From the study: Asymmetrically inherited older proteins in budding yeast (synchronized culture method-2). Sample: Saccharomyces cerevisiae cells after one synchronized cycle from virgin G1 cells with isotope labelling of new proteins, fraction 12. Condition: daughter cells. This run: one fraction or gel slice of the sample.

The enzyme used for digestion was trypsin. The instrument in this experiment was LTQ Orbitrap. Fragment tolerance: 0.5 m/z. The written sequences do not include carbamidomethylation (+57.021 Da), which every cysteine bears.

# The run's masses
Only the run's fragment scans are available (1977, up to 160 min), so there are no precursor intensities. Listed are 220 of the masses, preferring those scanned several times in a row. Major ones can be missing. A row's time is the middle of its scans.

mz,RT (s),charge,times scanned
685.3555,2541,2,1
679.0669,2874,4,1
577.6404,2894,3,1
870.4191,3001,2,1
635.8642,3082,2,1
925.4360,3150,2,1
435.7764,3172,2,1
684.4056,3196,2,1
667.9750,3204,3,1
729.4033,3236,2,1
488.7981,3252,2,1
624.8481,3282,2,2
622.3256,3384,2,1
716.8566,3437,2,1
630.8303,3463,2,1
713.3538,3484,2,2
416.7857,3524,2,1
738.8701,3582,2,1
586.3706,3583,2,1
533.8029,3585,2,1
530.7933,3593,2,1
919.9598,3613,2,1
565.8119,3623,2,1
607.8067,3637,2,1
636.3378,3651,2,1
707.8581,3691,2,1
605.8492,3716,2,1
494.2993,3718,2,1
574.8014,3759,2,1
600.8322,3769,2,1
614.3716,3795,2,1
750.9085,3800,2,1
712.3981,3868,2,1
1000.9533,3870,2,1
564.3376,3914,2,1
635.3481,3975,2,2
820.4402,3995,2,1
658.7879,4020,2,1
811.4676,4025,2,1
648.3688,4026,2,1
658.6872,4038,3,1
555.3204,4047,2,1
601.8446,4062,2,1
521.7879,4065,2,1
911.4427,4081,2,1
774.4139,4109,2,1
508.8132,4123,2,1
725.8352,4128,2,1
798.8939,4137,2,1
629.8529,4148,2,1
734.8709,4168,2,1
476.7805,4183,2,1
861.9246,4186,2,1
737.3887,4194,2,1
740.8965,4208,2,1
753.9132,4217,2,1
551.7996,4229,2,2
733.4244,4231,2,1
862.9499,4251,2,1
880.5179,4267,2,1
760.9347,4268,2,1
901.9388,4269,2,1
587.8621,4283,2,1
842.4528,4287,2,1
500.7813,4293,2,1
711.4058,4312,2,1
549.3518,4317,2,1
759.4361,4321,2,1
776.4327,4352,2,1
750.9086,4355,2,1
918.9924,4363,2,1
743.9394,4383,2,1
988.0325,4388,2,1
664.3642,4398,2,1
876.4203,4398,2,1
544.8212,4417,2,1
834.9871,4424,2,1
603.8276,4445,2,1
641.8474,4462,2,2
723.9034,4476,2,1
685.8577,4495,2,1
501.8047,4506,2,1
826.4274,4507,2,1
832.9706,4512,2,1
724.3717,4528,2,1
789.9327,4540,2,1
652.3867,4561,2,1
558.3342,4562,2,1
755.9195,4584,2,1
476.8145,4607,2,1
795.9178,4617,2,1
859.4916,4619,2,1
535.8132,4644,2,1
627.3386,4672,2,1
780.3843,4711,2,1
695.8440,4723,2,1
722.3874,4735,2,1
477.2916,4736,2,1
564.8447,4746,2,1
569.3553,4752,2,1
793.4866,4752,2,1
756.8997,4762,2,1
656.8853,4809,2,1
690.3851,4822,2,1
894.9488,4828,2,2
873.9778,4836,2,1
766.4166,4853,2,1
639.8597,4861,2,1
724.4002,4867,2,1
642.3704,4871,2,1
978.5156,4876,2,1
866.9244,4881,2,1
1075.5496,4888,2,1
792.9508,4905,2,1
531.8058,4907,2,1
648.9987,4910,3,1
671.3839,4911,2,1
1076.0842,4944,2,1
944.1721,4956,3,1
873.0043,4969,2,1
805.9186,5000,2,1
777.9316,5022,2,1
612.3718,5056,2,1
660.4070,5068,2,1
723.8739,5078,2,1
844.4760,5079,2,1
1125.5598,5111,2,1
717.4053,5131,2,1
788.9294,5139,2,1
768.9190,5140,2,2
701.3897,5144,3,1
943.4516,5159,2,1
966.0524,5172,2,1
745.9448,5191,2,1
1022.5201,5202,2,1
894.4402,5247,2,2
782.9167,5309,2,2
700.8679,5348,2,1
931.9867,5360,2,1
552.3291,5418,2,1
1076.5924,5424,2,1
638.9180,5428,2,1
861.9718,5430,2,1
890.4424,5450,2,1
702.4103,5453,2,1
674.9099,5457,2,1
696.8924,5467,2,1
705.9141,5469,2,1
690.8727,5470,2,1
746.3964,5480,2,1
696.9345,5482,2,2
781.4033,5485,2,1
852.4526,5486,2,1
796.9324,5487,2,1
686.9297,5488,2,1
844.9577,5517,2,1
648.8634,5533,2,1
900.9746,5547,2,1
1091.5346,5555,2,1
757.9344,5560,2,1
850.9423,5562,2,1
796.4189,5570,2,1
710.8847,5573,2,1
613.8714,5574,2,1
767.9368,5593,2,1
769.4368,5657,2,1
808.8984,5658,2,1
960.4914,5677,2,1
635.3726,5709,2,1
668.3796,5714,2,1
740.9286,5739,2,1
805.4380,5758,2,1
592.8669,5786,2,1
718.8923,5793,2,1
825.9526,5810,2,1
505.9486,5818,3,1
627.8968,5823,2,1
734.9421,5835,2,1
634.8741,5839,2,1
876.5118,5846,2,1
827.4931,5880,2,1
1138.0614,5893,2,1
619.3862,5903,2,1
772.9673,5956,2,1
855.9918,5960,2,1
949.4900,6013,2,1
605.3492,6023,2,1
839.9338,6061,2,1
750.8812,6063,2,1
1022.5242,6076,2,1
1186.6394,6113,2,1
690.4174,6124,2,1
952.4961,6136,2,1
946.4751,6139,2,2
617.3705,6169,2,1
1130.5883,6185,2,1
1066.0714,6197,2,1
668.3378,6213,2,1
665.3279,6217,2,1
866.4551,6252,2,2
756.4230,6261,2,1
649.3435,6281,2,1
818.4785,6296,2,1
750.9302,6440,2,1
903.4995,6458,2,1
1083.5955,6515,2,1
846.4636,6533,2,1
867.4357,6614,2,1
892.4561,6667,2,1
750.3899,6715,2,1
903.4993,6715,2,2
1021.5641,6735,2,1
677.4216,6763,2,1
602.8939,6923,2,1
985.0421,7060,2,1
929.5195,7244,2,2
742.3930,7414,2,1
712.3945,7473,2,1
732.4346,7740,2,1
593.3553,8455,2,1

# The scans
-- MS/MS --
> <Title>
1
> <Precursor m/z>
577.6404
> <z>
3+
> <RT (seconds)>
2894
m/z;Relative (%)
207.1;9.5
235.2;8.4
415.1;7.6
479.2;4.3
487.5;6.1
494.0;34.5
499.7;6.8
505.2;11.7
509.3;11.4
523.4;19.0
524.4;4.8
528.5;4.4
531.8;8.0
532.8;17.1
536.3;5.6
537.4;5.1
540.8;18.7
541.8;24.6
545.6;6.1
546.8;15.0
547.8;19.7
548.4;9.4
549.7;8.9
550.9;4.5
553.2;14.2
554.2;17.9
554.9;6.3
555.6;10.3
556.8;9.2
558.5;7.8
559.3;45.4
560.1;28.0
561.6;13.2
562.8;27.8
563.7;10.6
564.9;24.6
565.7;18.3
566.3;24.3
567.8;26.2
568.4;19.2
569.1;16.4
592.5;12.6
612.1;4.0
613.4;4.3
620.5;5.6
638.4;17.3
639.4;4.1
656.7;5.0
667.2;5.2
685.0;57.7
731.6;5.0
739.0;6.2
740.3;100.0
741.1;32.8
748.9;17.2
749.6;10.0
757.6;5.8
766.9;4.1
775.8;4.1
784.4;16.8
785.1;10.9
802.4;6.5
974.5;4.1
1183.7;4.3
Ions assigned:
620.5,y5
540.8,y9(2+)
685.0,y12(2+) +NSS
974.5,b9
740.3,y6-NH3
531.8,y9-H2O(2+)
749.6,y13-H2O(2+)
536.3,a5
784.4,b14-NH3(2+) or b14-H2O(2+)
741.1,y6-NH3 iso1
Possible peptides:
* KSFNSSPILHEESKK (0.90)
From: Exodeoxyribonuclease 1 (EXO1, P39875)

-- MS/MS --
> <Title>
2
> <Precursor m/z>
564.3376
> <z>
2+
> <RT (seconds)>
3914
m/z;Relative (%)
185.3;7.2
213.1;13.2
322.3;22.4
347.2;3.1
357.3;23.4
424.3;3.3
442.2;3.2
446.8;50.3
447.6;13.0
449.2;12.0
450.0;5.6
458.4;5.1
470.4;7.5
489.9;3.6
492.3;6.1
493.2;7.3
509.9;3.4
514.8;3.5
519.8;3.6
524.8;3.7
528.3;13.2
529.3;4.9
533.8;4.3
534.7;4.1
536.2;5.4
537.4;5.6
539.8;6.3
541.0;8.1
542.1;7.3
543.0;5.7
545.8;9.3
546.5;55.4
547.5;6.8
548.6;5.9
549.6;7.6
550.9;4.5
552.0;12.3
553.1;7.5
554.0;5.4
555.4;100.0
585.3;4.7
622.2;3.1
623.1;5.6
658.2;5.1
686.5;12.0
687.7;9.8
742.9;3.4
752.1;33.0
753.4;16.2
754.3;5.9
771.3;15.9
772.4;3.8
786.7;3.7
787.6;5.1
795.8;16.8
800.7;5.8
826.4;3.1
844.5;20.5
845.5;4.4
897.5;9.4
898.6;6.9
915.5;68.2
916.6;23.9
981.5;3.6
Ions assigned:
357.3,y3 +PLK
470.4,y4 +I
585.3,y5 +D
686.5,y6 +T
787.6,y7 +T
844.5,y8 +G
915.5,y9 +A
213.1,b2 +VL
442.2,b5 +AGT
771.3,b8 +TDI
981.5,b10 +PL
897.5,y9-H2O
424.3,b5-H2O
753.4,b8-H2O
185.3,a2
555.4,parent-H2O(2+)
754.3,b8-H2O iso1
772.4,b8 iso1
845.5,y8 iso1
916.6,y9 iso1
Possible peptides:
* VLAGTTDIPLK (0.99)
From: Glycerol-3-phosphate dehydrogenase, mitochondrial (GUT2, P32191)

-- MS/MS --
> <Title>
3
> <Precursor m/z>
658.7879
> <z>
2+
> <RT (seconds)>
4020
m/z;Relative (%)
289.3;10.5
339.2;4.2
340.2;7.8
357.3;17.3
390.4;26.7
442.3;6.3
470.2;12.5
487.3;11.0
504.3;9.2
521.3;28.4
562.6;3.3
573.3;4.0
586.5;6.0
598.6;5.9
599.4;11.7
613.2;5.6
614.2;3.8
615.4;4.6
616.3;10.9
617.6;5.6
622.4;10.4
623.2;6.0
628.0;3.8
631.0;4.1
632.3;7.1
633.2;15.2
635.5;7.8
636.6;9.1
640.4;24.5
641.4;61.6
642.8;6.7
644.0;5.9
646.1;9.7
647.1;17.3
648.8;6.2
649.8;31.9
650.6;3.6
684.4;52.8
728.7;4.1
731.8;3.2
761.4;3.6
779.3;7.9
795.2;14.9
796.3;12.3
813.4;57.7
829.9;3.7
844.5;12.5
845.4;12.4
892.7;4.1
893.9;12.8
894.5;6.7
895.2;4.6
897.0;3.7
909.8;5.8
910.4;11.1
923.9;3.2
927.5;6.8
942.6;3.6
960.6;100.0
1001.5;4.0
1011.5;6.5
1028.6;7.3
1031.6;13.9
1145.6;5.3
Ions assigned:
289.3,y3 +GGR
390.4,y4 +T
521.3,y5 +M
684.4,y6 +Y
813.4,y7 +E
960.6,y8 +F
1031.6,y9 +A
1145.6,y10 +N
357.3,b4
504.3,b5 +F
633.2,b6 +E
927.5,b8 +YM
1028.6,b9 +T
942.6,y8-H2O
339.2,b4-H2O
340.2,b4-NH3
487.3,b5-NH3
615.4,b6-H2O
616.3,b6-NH3
779.3,b7-NH3
910.4,b8-NH3
1011.5,b9-NH3
649.8,parent-H2O(2+)
Possible peptides:
* GNNAFEYMTGGR (0.99)
From: Glutamate synthase [NADH] (GLT1, Q12680)

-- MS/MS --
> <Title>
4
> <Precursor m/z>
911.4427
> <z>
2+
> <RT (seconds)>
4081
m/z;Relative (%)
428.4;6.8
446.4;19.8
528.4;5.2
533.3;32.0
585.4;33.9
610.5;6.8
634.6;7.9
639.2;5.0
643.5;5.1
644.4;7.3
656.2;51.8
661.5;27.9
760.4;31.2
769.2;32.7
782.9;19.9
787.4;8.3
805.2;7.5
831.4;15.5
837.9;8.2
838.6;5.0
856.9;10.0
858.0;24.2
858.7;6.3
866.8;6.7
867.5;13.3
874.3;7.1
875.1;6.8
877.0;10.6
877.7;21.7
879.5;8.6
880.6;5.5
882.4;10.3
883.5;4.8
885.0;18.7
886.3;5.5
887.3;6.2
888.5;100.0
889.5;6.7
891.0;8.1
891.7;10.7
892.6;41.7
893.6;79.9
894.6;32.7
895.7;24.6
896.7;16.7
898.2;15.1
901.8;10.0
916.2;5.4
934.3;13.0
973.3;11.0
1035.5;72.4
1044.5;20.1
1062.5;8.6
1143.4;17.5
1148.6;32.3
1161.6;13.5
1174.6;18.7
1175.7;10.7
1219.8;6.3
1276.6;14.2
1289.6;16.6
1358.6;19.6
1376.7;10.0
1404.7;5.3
Ions assigned:
446.4,y4
533.3,y5 +S
661.5,y6 +Q
760.4,y7 +V
831.4,y8 +A
888.5,y9 +G
1035.5,y10 +F
1148.6,y11 +L
1219.8,y12 +A
610.5,y12(2+)
1276.6,y13 +G
1404.7,y14 +Q
782.9,y15(2+) +C
787.4,b7
1062.5,b10 +FGA
1161.6,b11 +V
1289.6,b12 +Q
1376.7,b13 +S
428.4,y4-H2O
643.5,y6-H2O
644.4,y6-NH3
656.2,b6-H2O
1044.5,b10-H2O
1358.6,b13-H2O
889.5,y9 iso1
Possible peptides:
* EQCQGALFGAVQSPTTK (0.99)
From: Homoisocitrate dehydrogenase, mitochondrial (LYS12, P40495)

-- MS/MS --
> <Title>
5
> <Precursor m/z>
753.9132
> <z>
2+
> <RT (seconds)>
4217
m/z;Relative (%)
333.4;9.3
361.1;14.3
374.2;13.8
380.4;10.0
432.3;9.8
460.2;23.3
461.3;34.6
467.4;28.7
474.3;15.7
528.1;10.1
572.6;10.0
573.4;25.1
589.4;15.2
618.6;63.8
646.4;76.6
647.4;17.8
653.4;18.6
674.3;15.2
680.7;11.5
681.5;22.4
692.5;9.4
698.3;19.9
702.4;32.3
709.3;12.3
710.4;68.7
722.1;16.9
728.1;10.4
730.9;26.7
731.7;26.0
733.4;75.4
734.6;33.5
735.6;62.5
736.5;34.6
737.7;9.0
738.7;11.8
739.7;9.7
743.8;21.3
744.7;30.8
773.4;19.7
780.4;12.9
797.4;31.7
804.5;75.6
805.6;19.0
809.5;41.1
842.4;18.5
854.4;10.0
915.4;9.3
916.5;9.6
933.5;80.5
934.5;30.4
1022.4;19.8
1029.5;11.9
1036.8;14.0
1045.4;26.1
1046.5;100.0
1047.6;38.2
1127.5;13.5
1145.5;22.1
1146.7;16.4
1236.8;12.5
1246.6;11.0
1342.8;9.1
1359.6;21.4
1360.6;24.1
Ions assigned:
380.4,y3 +NLK(+6)
467.4,y4 +S
653.4,y6 +SV
710.4,y7 +G
809.5,y8 +V
1036.8,y10 +NI
1236.8,y12 +AE
698.3,b7
797.4,b8 +V
854.4,b9 +G
1127.5,b12 +SVS
692.5,y7-H2O
780.4,b8-NH3
1022.4,b11-H2O
744.7,parent-H2O(2+)
Possible peptides:
* AAQAENIVGSVSNLK(+6) (0.99)
From: SEH-associated protein 4 (SEA4, P38164)

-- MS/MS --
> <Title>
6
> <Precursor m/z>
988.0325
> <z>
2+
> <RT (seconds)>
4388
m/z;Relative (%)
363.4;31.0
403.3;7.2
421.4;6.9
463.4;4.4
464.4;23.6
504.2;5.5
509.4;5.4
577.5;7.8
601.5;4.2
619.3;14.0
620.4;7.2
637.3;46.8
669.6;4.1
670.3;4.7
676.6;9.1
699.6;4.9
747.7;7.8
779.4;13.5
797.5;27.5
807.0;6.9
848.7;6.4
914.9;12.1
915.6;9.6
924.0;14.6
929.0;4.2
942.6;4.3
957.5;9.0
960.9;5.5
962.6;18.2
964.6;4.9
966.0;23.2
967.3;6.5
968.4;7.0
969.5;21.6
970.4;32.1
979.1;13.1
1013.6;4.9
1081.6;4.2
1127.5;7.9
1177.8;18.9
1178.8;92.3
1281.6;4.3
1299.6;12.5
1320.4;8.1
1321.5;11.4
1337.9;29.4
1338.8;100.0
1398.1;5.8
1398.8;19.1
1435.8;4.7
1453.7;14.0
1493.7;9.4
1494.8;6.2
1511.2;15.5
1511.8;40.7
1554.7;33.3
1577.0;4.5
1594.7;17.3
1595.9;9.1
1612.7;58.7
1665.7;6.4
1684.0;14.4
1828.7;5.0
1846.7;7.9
Ions assigned:
363.4,y3 +PLK(+6)
464.4,y4 +T
577.5,y5 +I
676.6,y6 +V
848.7,y8 +TA
962.6,y9 +N
1013.6,b8
1127.5,b9 +N
1299.6,b11 +TA
1398.8,b12 +V
1511.8,b13 +I
1612.7,b14 +T
807.0,b14(2+)
1281.6,b11-H2O
1493.7,b13-H2O
1594.7,b14-H2O
1595.9,b14-NH3
979.1,parent-H2O(2+)
Possible peptides:
* K(+6)YETDCPLNTAVITPLK(+6) (0.90)
From: Eukaryotic translation initiation factor 3 subunit I (TIF34, P40217)

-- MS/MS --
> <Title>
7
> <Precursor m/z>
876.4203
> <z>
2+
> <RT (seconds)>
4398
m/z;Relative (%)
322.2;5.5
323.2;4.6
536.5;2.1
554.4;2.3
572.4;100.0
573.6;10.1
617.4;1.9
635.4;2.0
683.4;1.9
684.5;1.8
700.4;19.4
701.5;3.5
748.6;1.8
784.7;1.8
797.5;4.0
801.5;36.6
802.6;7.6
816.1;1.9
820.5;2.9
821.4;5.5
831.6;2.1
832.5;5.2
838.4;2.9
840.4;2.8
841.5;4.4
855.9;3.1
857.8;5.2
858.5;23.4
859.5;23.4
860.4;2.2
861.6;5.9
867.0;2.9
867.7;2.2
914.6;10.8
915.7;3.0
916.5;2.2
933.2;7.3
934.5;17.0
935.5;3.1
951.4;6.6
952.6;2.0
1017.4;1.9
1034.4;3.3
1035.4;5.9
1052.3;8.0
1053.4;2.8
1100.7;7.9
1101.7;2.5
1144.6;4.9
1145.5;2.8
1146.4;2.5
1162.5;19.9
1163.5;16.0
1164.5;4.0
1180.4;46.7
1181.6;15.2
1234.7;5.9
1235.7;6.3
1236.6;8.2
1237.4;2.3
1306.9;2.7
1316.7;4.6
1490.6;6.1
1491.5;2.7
Ions assigned:
572.4,y5
700.4,y6 +Q
801.5,y7 +T
914.6,y8 +I
1100.7,y9 +W
1316.7,y11 +SE
838.4,b7
951.4,b8 +I
1180.4,b10 +TQ
1490.6,b13 +PNV
554.4,y5-H2O
683.4,y6-NH3
820.5,b7-H2O
821.4,b7-NH3
934.5,b8-NH3
1034.4,b9-H2O
1035.4,b9-NH3
1162.5,b10-H2O
573.6,y5 iso1
701.5,y6 iso1
802.6,y7 iso1
915.7,y8 iso1
935.5,b8-NH3 iso1
952.6,b8 iso1
1101.7,y9 iso1
1181.6,b10 iso1
1491.5,b13 iso1
Possible peptides:
* ANSYSEWITQPNVSR (0.99)
From: DNA replication licensing factor MCM2 (MCM2, P29469)

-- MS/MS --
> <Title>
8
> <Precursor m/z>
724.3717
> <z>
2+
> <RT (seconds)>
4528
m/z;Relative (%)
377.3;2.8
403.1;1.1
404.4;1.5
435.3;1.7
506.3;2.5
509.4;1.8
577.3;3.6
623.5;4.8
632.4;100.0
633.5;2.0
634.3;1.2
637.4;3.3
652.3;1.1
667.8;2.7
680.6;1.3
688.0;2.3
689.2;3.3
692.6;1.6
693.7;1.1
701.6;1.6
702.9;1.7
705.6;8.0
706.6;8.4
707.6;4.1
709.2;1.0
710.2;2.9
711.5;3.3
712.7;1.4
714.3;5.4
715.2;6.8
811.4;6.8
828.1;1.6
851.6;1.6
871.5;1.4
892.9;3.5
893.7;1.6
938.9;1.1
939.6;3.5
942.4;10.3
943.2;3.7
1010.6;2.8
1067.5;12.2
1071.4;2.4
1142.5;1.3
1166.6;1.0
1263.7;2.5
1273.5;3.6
Ions assigned:
377.3,y3 +AMR
506.3,y4 +E
577.3,y5 +A
811.4,y7 +SF
939.6,y8 +Q
1010.6,y9 +A
1067.5,y10 +G
1263.7,y12 +PV
632.4,y12(2+)
667.8,y13(2+) +A
637.4,b7
871.5,b9 +SF
942.4,b10 +A
623.5,y12-H2O(2+)
706.6,b8-H2O
Possible peptides:
* IAPVGAQSFAEAMR (0.99)
From: Enolase-related protein 1 (ERR1, P0CX10) (or a close relative)

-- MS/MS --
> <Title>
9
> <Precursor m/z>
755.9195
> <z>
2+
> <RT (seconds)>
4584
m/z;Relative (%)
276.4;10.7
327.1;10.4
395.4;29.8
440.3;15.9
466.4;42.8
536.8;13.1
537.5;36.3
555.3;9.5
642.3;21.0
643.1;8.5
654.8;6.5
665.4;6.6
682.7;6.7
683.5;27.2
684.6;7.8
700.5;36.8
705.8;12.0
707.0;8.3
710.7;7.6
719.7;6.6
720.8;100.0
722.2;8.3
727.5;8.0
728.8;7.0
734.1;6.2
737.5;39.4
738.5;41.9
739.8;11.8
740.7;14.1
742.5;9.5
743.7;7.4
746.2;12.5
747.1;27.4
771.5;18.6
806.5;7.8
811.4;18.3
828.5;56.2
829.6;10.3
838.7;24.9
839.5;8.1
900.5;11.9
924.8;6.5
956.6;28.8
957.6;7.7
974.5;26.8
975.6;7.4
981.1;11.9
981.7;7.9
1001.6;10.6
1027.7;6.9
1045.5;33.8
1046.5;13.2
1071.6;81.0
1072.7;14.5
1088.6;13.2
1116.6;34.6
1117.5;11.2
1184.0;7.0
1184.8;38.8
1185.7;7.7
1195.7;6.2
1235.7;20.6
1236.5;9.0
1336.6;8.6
Ions assigned:
395.4,y3 +LTR(+6)
466.4,y4 +A
537.5,y5 +A
700.5,y6 +Y
771.5,y7 +A
828.5,y8 +G
956.6,y9 +Q
1071.6,y10 +D
1184.8,y11 +I
727.5,y14(2+) +AVV
327.1,b4
440.3,b5 +I
555.3,b6 +D
683.5,b7 +Q
740.7,b8 +G
811.4,b9 +A
974.5,b10 +Y
1045.5,b11 +A
1116.6,b12 +A
665.4,b7-H2O
1027.7,b11-H2O
747.1,parent-H2O(2+)
684.6,b7 iso1
829.6,y8 iso1
975.6,b10 iso1
1046.5,b11 iso1
1072.7,y10 iso1
1117.5,b12 iso1
1185.7,y11 iso1
Possible peptides:
* GAVVIDQGAYAALTR(+6) (0.99)
From: Glutamate 5-kinase (PRO1, P32264)

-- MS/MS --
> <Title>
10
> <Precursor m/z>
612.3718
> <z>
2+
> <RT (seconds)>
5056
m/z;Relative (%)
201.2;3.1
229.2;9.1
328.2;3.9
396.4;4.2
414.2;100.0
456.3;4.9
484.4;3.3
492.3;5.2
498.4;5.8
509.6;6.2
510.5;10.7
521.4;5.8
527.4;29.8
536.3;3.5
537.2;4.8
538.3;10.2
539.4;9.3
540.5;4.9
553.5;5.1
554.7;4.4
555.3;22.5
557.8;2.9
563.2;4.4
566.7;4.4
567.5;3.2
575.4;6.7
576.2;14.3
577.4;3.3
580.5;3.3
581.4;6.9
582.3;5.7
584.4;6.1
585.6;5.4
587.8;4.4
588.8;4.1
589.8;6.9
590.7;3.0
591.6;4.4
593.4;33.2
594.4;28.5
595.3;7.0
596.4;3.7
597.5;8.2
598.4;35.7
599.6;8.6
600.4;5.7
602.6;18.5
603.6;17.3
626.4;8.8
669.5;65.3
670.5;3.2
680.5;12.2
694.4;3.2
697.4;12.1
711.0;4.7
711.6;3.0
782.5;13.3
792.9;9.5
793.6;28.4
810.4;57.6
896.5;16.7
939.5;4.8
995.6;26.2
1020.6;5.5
Ions assigned:
414.2,y4
527.4,y5 +I
598.4,y6 +A
669.5,y7 +A
782.5,y8 +L
896.5,y9 +N
995.6,y10 +V
498.4,y10(2+)
229.2,b2 +VE
328.2,b3 +V
555.3,b5 +NL
626.4,b6 +A
697.4,b7 +A
810.4,b8 +I
1020.6,b10 +PL
581.4,y6-NH3
537.2,b5-H2O
538.3,b5-NH3
201.2,a2
599.6,y6 iso1
670.5,y7 iso1
Possible peptides:
* VEVNLAAIPLGK (0.99)
From: Cytochrome b-c1 complex subunit Rieske, mitochondrial (RIP1, P08067)

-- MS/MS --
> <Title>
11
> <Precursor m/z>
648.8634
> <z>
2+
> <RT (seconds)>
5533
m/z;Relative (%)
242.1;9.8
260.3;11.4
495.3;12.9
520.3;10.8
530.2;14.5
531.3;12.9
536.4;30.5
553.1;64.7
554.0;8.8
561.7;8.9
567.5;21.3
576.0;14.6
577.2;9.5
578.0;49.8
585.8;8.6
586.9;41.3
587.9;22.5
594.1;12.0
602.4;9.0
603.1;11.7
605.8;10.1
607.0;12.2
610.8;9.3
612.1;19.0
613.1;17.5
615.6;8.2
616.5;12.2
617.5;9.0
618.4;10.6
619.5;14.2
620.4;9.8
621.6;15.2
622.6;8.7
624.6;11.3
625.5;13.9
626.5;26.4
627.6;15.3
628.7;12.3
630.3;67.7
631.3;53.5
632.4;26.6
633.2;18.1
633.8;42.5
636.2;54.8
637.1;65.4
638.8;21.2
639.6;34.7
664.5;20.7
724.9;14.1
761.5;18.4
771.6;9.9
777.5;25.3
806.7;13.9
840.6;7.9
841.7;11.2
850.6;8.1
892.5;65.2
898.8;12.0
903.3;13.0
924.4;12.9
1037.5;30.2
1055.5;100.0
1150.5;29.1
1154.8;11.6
Ions assigned:
260.3,y2 +LK
536.4,y4 +YI
664.5,y5 +Q
777.5,y6 +L
892.5,y7 +D
1055.5,y8 +Y
1154.8,y9 +V
578.0,y9(2+)
242.1,b3 +AAV
520.3,b5 +YD
633.2,b6 +L
761.5,b7 +Q
924.4,b8 +Y
1037.5,b9 +I
1150.5,b10 +L
639.6,parent-H2O(2+)
Possible peptides:
* AAVYDLQYILK (0.99)
From: Vacuolar calcium ion transporter (VCX1, Q99385)

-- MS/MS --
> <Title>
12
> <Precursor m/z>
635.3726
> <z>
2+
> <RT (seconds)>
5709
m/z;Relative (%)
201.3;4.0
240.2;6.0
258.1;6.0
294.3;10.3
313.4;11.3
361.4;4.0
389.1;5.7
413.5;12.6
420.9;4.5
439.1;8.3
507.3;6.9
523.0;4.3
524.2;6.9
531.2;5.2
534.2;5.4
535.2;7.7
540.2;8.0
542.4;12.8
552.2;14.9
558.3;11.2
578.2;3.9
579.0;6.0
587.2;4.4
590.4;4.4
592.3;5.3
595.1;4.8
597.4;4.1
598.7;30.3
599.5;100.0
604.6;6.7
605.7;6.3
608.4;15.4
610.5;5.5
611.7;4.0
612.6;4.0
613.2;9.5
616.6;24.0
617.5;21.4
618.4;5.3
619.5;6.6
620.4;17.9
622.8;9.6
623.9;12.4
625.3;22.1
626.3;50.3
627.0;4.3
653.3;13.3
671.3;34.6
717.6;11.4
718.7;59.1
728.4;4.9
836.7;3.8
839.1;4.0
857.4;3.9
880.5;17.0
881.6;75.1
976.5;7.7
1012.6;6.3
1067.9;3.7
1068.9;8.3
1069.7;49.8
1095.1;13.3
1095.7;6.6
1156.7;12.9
Ions assigned:
558.3,y4
671.3,y5 +L
578.2,y10(2+)
413.5,b4
542.4,b5 +E
599.5,b6 +G
1095.7,b10
626.3,parent-H2O(2+)
Possible peptides:
* DVVVEGLRRAR (0.95)
From: Large ribosomal subunit protein uL16 (RPL10, P41805)

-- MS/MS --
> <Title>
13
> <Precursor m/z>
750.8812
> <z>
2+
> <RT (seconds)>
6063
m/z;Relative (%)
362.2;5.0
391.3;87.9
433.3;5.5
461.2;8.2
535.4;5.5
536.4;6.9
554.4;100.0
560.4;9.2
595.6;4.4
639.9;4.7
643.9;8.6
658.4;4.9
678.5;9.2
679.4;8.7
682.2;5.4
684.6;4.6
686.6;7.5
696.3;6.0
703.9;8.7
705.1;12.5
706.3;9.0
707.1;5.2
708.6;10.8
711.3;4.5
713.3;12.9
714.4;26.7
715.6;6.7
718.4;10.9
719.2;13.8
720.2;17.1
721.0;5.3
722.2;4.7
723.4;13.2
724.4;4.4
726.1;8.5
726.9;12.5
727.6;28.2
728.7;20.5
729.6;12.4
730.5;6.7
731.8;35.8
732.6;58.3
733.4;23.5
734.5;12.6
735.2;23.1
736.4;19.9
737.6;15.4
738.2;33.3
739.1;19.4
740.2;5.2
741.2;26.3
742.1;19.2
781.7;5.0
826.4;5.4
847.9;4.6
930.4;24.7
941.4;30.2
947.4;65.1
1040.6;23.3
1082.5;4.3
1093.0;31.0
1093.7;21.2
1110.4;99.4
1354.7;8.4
Ions assigned:
554.4,y4
941.4,y7 +CNL
1040.6,y8 +V
643.9,y10(2+) +FV
362.2,b3 +VDF
461.2,b4 +V
560.4,b5 +V
720.2,b6 +C
947.4,b8 +NL
1110.4,b9 +Y
1354.7,b11 +PF
536.4,y4-H2O
930.4,b8-NH3
433.3,a4
1082.5,a9
391.3,y3 or y6(2+)
Possible peptides:
* VDFVVCNLYPFK (0.99)
From: Bifunctional purine biosynthesis protein ADE16 (ADE16, P54113)

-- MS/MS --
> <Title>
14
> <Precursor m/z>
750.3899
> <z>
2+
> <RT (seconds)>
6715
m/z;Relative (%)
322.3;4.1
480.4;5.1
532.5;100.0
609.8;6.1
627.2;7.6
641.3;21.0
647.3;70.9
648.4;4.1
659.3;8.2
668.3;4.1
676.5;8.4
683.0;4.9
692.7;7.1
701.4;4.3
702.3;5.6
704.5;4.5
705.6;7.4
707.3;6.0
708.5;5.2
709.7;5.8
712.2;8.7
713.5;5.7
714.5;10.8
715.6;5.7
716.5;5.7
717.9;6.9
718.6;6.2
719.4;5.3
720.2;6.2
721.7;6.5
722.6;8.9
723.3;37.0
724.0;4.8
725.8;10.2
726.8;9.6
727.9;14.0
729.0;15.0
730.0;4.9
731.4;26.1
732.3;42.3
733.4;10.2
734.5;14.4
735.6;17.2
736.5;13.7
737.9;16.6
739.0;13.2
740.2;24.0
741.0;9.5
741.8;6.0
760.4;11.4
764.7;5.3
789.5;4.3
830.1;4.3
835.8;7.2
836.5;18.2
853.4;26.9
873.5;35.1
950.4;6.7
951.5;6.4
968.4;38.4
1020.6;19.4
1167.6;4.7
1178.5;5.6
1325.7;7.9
Ions assigned:
322.3,y2 +FR
532.5,y4 +PI
647.3,y5 +D
760.4,y6 +L
873.5,y7 +I
1020.6,y8 +F
1167.6,y9 +M(ox)
641.3,y10(2+) +N
627.2,b5
740.2,b6 +I
853.4,b7 +L
968.4,b8 +D
1178.5,b10 +PI
1325.7,b11 +F
723.3,b6-NH3
836.5,b7-NH3
950.4,b8-H2O
648.4,y5 iso1
Possible peptides:
* AFNM(ox)FILDPIFR (0.99)
From: Elongation factor 2 (EFT1, P32324)

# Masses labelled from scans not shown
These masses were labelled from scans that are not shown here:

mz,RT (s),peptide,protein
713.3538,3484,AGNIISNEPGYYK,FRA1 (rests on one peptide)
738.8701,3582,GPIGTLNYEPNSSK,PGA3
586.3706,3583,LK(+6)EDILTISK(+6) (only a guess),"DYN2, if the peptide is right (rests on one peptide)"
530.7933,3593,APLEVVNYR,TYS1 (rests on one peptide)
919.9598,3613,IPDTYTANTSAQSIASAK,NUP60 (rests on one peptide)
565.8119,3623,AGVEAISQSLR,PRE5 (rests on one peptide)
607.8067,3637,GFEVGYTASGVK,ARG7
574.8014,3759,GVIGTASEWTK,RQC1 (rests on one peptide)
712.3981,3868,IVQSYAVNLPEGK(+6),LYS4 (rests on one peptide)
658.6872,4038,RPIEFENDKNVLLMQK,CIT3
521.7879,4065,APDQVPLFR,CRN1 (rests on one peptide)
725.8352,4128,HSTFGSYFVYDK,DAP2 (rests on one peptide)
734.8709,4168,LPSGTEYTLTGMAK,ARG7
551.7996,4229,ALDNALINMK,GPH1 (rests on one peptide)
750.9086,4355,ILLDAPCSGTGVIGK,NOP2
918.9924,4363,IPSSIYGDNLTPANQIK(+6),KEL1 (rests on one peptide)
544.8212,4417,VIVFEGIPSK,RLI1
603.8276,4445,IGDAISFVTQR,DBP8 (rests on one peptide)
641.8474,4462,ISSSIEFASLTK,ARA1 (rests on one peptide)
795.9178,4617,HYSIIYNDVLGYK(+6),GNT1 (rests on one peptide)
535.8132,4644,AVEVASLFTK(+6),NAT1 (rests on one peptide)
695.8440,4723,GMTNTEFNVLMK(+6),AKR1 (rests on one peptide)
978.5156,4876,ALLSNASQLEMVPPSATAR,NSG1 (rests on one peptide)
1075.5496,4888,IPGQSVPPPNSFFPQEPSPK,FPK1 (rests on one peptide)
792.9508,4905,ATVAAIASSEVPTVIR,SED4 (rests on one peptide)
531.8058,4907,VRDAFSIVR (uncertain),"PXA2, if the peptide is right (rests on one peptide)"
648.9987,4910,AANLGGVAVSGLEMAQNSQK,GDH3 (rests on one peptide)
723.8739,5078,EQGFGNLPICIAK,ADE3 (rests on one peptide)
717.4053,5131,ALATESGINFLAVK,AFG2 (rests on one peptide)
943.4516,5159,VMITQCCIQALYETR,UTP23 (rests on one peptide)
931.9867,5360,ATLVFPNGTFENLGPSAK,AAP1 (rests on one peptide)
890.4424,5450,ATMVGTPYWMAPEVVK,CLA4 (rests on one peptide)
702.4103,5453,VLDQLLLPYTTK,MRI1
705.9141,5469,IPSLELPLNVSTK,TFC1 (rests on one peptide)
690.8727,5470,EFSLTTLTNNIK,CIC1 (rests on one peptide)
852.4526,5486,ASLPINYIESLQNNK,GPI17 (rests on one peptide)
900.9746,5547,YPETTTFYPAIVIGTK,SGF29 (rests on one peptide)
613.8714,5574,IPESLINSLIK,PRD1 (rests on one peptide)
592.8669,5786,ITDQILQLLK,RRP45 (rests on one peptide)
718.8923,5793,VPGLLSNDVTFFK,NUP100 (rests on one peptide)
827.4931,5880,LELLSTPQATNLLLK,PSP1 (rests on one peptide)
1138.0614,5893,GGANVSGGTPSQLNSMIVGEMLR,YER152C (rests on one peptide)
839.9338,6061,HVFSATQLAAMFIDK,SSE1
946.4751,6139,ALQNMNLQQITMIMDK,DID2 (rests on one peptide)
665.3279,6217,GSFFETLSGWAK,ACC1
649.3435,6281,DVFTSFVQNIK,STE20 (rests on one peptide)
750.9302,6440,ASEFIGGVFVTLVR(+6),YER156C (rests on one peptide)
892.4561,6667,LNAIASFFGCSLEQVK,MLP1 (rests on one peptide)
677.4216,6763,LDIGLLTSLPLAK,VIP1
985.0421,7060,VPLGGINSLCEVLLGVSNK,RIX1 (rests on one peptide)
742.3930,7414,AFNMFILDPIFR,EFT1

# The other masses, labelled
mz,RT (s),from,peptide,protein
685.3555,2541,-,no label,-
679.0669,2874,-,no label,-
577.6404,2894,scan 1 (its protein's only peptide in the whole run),KSFNSSPILHEESKK,EXO1 (rests on one peptide)
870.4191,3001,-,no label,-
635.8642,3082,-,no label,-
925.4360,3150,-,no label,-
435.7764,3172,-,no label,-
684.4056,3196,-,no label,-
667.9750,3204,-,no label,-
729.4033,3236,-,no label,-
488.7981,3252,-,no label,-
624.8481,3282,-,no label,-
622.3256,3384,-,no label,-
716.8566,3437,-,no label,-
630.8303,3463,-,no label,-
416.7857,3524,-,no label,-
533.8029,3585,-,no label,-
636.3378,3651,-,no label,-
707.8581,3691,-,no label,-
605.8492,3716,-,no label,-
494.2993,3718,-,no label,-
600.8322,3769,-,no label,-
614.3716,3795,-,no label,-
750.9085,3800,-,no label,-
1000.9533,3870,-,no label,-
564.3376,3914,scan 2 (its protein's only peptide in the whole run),VLAGTTDIPLK,GUT2 (rests on one peptide)
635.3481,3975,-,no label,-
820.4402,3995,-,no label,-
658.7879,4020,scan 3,GNNAFEYMTGGR,GLT1
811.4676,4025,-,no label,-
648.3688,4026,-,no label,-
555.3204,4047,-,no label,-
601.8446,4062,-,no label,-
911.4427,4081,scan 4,EQCQGALFGAVQSPTTK,LYS12
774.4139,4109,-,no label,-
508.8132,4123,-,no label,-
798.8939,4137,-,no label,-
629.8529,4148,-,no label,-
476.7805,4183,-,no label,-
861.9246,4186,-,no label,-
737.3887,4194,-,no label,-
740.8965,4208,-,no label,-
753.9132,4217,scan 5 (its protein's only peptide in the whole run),AAQAENIVGSVSNLK(+6),SEA4 (rests on one peptide)
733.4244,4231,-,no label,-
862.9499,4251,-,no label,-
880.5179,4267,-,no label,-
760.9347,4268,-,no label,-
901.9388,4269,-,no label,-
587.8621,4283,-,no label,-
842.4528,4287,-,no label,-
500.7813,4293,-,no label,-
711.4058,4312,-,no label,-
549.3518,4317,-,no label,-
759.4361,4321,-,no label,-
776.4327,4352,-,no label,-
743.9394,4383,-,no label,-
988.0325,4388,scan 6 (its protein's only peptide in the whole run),K(+6)YETDCPLNTAVITPLK(+6),TIF34 (rests on one peptide)
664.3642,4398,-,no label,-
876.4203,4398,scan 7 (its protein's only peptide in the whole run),ANSYSEWITQPNVSR,MCM2 (rests on one peptide)
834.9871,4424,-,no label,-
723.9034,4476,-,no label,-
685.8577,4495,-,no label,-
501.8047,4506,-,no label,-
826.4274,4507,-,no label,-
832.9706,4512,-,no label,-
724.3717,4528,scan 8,IAPVGAQSFAEAMR,ERR1 (or a close relative)
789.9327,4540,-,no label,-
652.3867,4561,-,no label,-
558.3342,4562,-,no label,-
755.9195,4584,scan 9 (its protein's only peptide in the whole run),GAVVIDQGAYAALTR(+6),PRO1 (rests on one peptide)
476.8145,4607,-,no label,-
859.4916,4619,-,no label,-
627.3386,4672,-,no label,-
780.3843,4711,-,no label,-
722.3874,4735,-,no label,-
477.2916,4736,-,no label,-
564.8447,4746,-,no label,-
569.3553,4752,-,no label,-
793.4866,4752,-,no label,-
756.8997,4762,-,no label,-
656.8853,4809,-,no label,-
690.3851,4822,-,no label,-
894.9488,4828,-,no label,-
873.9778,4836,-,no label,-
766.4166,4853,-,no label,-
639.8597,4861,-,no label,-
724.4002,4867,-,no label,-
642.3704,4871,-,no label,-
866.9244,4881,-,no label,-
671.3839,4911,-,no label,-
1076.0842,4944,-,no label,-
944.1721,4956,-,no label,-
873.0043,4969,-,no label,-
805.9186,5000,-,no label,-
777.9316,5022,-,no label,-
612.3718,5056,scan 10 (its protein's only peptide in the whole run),VEVNLAAIPLGK,RIP1 (rests on one peptide)
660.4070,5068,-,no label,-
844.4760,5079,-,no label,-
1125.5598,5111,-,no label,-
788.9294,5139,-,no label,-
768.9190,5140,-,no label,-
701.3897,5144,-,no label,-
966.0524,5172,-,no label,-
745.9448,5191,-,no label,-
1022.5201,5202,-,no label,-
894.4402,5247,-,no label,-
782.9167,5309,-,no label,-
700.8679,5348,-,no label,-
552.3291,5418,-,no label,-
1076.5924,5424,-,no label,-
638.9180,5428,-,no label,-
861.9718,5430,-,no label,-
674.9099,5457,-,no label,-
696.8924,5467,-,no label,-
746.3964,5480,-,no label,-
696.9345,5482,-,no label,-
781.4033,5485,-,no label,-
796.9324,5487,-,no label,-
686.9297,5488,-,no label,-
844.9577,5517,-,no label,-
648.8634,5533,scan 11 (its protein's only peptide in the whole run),AAVYDLQYILK,VCX1 (rests on one peptide)
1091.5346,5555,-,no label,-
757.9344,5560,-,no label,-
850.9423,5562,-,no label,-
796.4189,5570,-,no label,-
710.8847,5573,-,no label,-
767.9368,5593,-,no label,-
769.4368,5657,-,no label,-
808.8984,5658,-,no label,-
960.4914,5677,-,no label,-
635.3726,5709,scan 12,DVVVEGLRRAR,RPL10
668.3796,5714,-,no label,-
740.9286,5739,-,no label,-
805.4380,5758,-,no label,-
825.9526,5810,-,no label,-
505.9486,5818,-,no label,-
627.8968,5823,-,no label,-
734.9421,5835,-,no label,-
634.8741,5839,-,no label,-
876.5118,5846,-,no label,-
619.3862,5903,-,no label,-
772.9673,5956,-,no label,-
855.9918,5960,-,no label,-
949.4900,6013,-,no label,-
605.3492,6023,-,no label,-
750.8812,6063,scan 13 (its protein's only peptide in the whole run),VDFVVCNLYPFK,ADE16 (rests on one peptide)
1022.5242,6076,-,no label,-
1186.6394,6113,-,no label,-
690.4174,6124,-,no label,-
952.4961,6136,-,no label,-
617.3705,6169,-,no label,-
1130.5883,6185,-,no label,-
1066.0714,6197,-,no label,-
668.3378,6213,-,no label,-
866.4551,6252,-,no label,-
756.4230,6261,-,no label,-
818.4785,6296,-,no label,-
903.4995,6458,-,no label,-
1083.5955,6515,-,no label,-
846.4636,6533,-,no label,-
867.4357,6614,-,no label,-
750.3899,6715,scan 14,AFNM(ox)FILDPIFR,EFT1
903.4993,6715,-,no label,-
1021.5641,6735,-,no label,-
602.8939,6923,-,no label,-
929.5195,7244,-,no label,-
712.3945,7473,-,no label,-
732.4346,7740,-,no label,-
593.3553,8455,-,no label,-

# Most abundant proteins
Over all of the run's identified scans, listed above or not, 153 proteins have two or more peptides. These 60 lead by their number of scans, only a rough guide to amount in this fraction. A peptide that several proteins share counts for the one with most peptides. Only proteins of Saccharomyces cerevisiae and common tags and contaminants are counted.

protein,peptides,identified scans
"Phosphoglycerate kinase (PGK1, P00560)",4,29
"Ribosome-associated molecular chaperone SSB2 (SSB2, P40150)",6,12
"Large ribosomal subunit protein uL14A (RPL23A, P0CX41)",2,12
"Multifunctional protein URA2 (URA2, P07259)",8,9
"Fatty acid synthase subunit alpha (FAS2, P19097)",8,8
"Elongation factor 2 (EFT1, P32324)",7,8
"Pyruvate kinase 1 (CDC19, P00549)",7,7
"Fatty acid synthase subunit beta (FAS1, P07149)",6,7
"Acetyl-CoA carboxylase (ACC1, Q00955)",6,6
"Importin subunit beta-4 (KAP123, P40069)",6,6
"ATP synthase subunit beta, mitochondrial (ATP2, P00830)",6,6
"Pentafunctional AROM polypeptide (ARO1, P08566)",5,6
"Fructose-bisphosphate aldolase (FBA1, P14540)",4,6
"Heat shock protein 104 (HSP104, P31539)",5,5
"ATP-dependent 6-phosphofructokinase subunit alpha (PFK1, P16861)",4,5
"NADP-specific glutamate dehydrogenase 1 (GDH1, P07262)",4,5
"Keratin, type II cytoskeletal 1 (KRT1, P04264, Homo sapiens), a common contaminant",4,5
"Large ribosomal subunit protein uL16 (RPL10, P41805)",3,5
"Hexokinase-1 (HXK1, P04806)",3,5
"Ketol-acid reductoisomerase, mitochondrial (ILV5, P06168)",3,5
"Cystathionine beta-synthase (CYS4, P32582)",4,4
"Lysine--tRNA ligase, cytoplasmic (KRS1, P15180)",4,4
"ATP-dependent molecular chaperone HSC82 (HSC82, P15108) (or a close relative)",4,4
"Adenosylhomocysteinase (SAH1, P39954)",4,4
"Ornithine aminotransferase (CAR2, P07991)",4,4
"Aldehyde dehydrogenase [NAD(P)+] 1 (ALD2, P47771)",4,4
"Protein SCP160 (SCP160, P06105)",4,4
"Glyceraldehyde-3-phosphate dehydrogenase 1 (TDH1, P00360)",3,4
"Hexokinase-2 (HXK2, P04807)",3,4
"Glucokinase-1 (GLK1, P17709)",3,4
"Glutamate synthase [NADH] (GLT1, Q12680)",3,4
"NAD-specific glutamate dehydrogenase (GDH2, P33327)",3,4
"Magnesium-activated aldehyde dehydrogenase, cytosolic (ALD6, P54115)",3,4
"Cystathionine gamma-lyase (CYS3, P31373)",3,4
"Protein MMF1, mitochondrial (MMF1, P40185)",3,4
"Phosphatidylinositol-3-phosphatase SAC1 (SAC1, P32368)",3,3
"Coatomer subunit alpha (COP1, P53622)",3,3
"Heat shock protein SSA1 (SSA1, P10591) (or a close relative)",3,3
"eIF-2-alpha kinase activator GCN1 (GCN1, P33892)",3,3
"UDP-N-acetylglucosamine pyrophosphorylase (QRI1, P43123)",3,3
"Large ribosomal subunit protein eL20A (RPL20A, P0CX23)",3,3
"Transaldolase (TAL1, P15019)",3,3
"Putative proline--tRNA ligase YHR020W (YHR020W, P38708)",3,3
"Arginine biosynthesis bifunctional protein ArgJ, mitochondrial (ARG7, Q04728)",3,3
"ATP-dependent RNA helicase DED1 (DED1, P06634)",3,3
"Fumarate reductase 1 (FRD1, P32614)",3,3
"Mitochondrial import receptor subunit TOM70 (TOM70, P07213)",3,3
"Enolase 2 (ENO2, P00925)",3,3
"Dihydroxy-acid dehydratase, mitochondrial (ILV3, P39522)",3,3
"Leucine--tRNA ligase, cytoplasmic (CDC60, P26637)",3,3
"Import motor subunit, mitochondrial (SSC1, P0CS90)",3,3
"RNA cytidine acetyltransferase (KRE33, P53914)",3,3
"Glutamate--tRNA ligase, cytoplasmic (GUS1, P46655)",3,3
"Cell division control protein 48 (CDC48, P25694)",3,3
"Keratin, type I cytoskeletal 10 (KRT10, P13645, Homo sapiens), a common contaminant",3,3
"3-isopropylmalate dehydratase (LEU1, P07264)",2,3
"Acetyl-CoA hydrolase (ACH1, P32316)",2,3
"Endoplasmic reticulum chaperone BiP (KAR2, P16474)",2,3
"Small ribosomal subunit protein uS3 (RPS3, P05750)",2,3
"Chorismate synthase ARO2 (ARO2, P28777)",2,3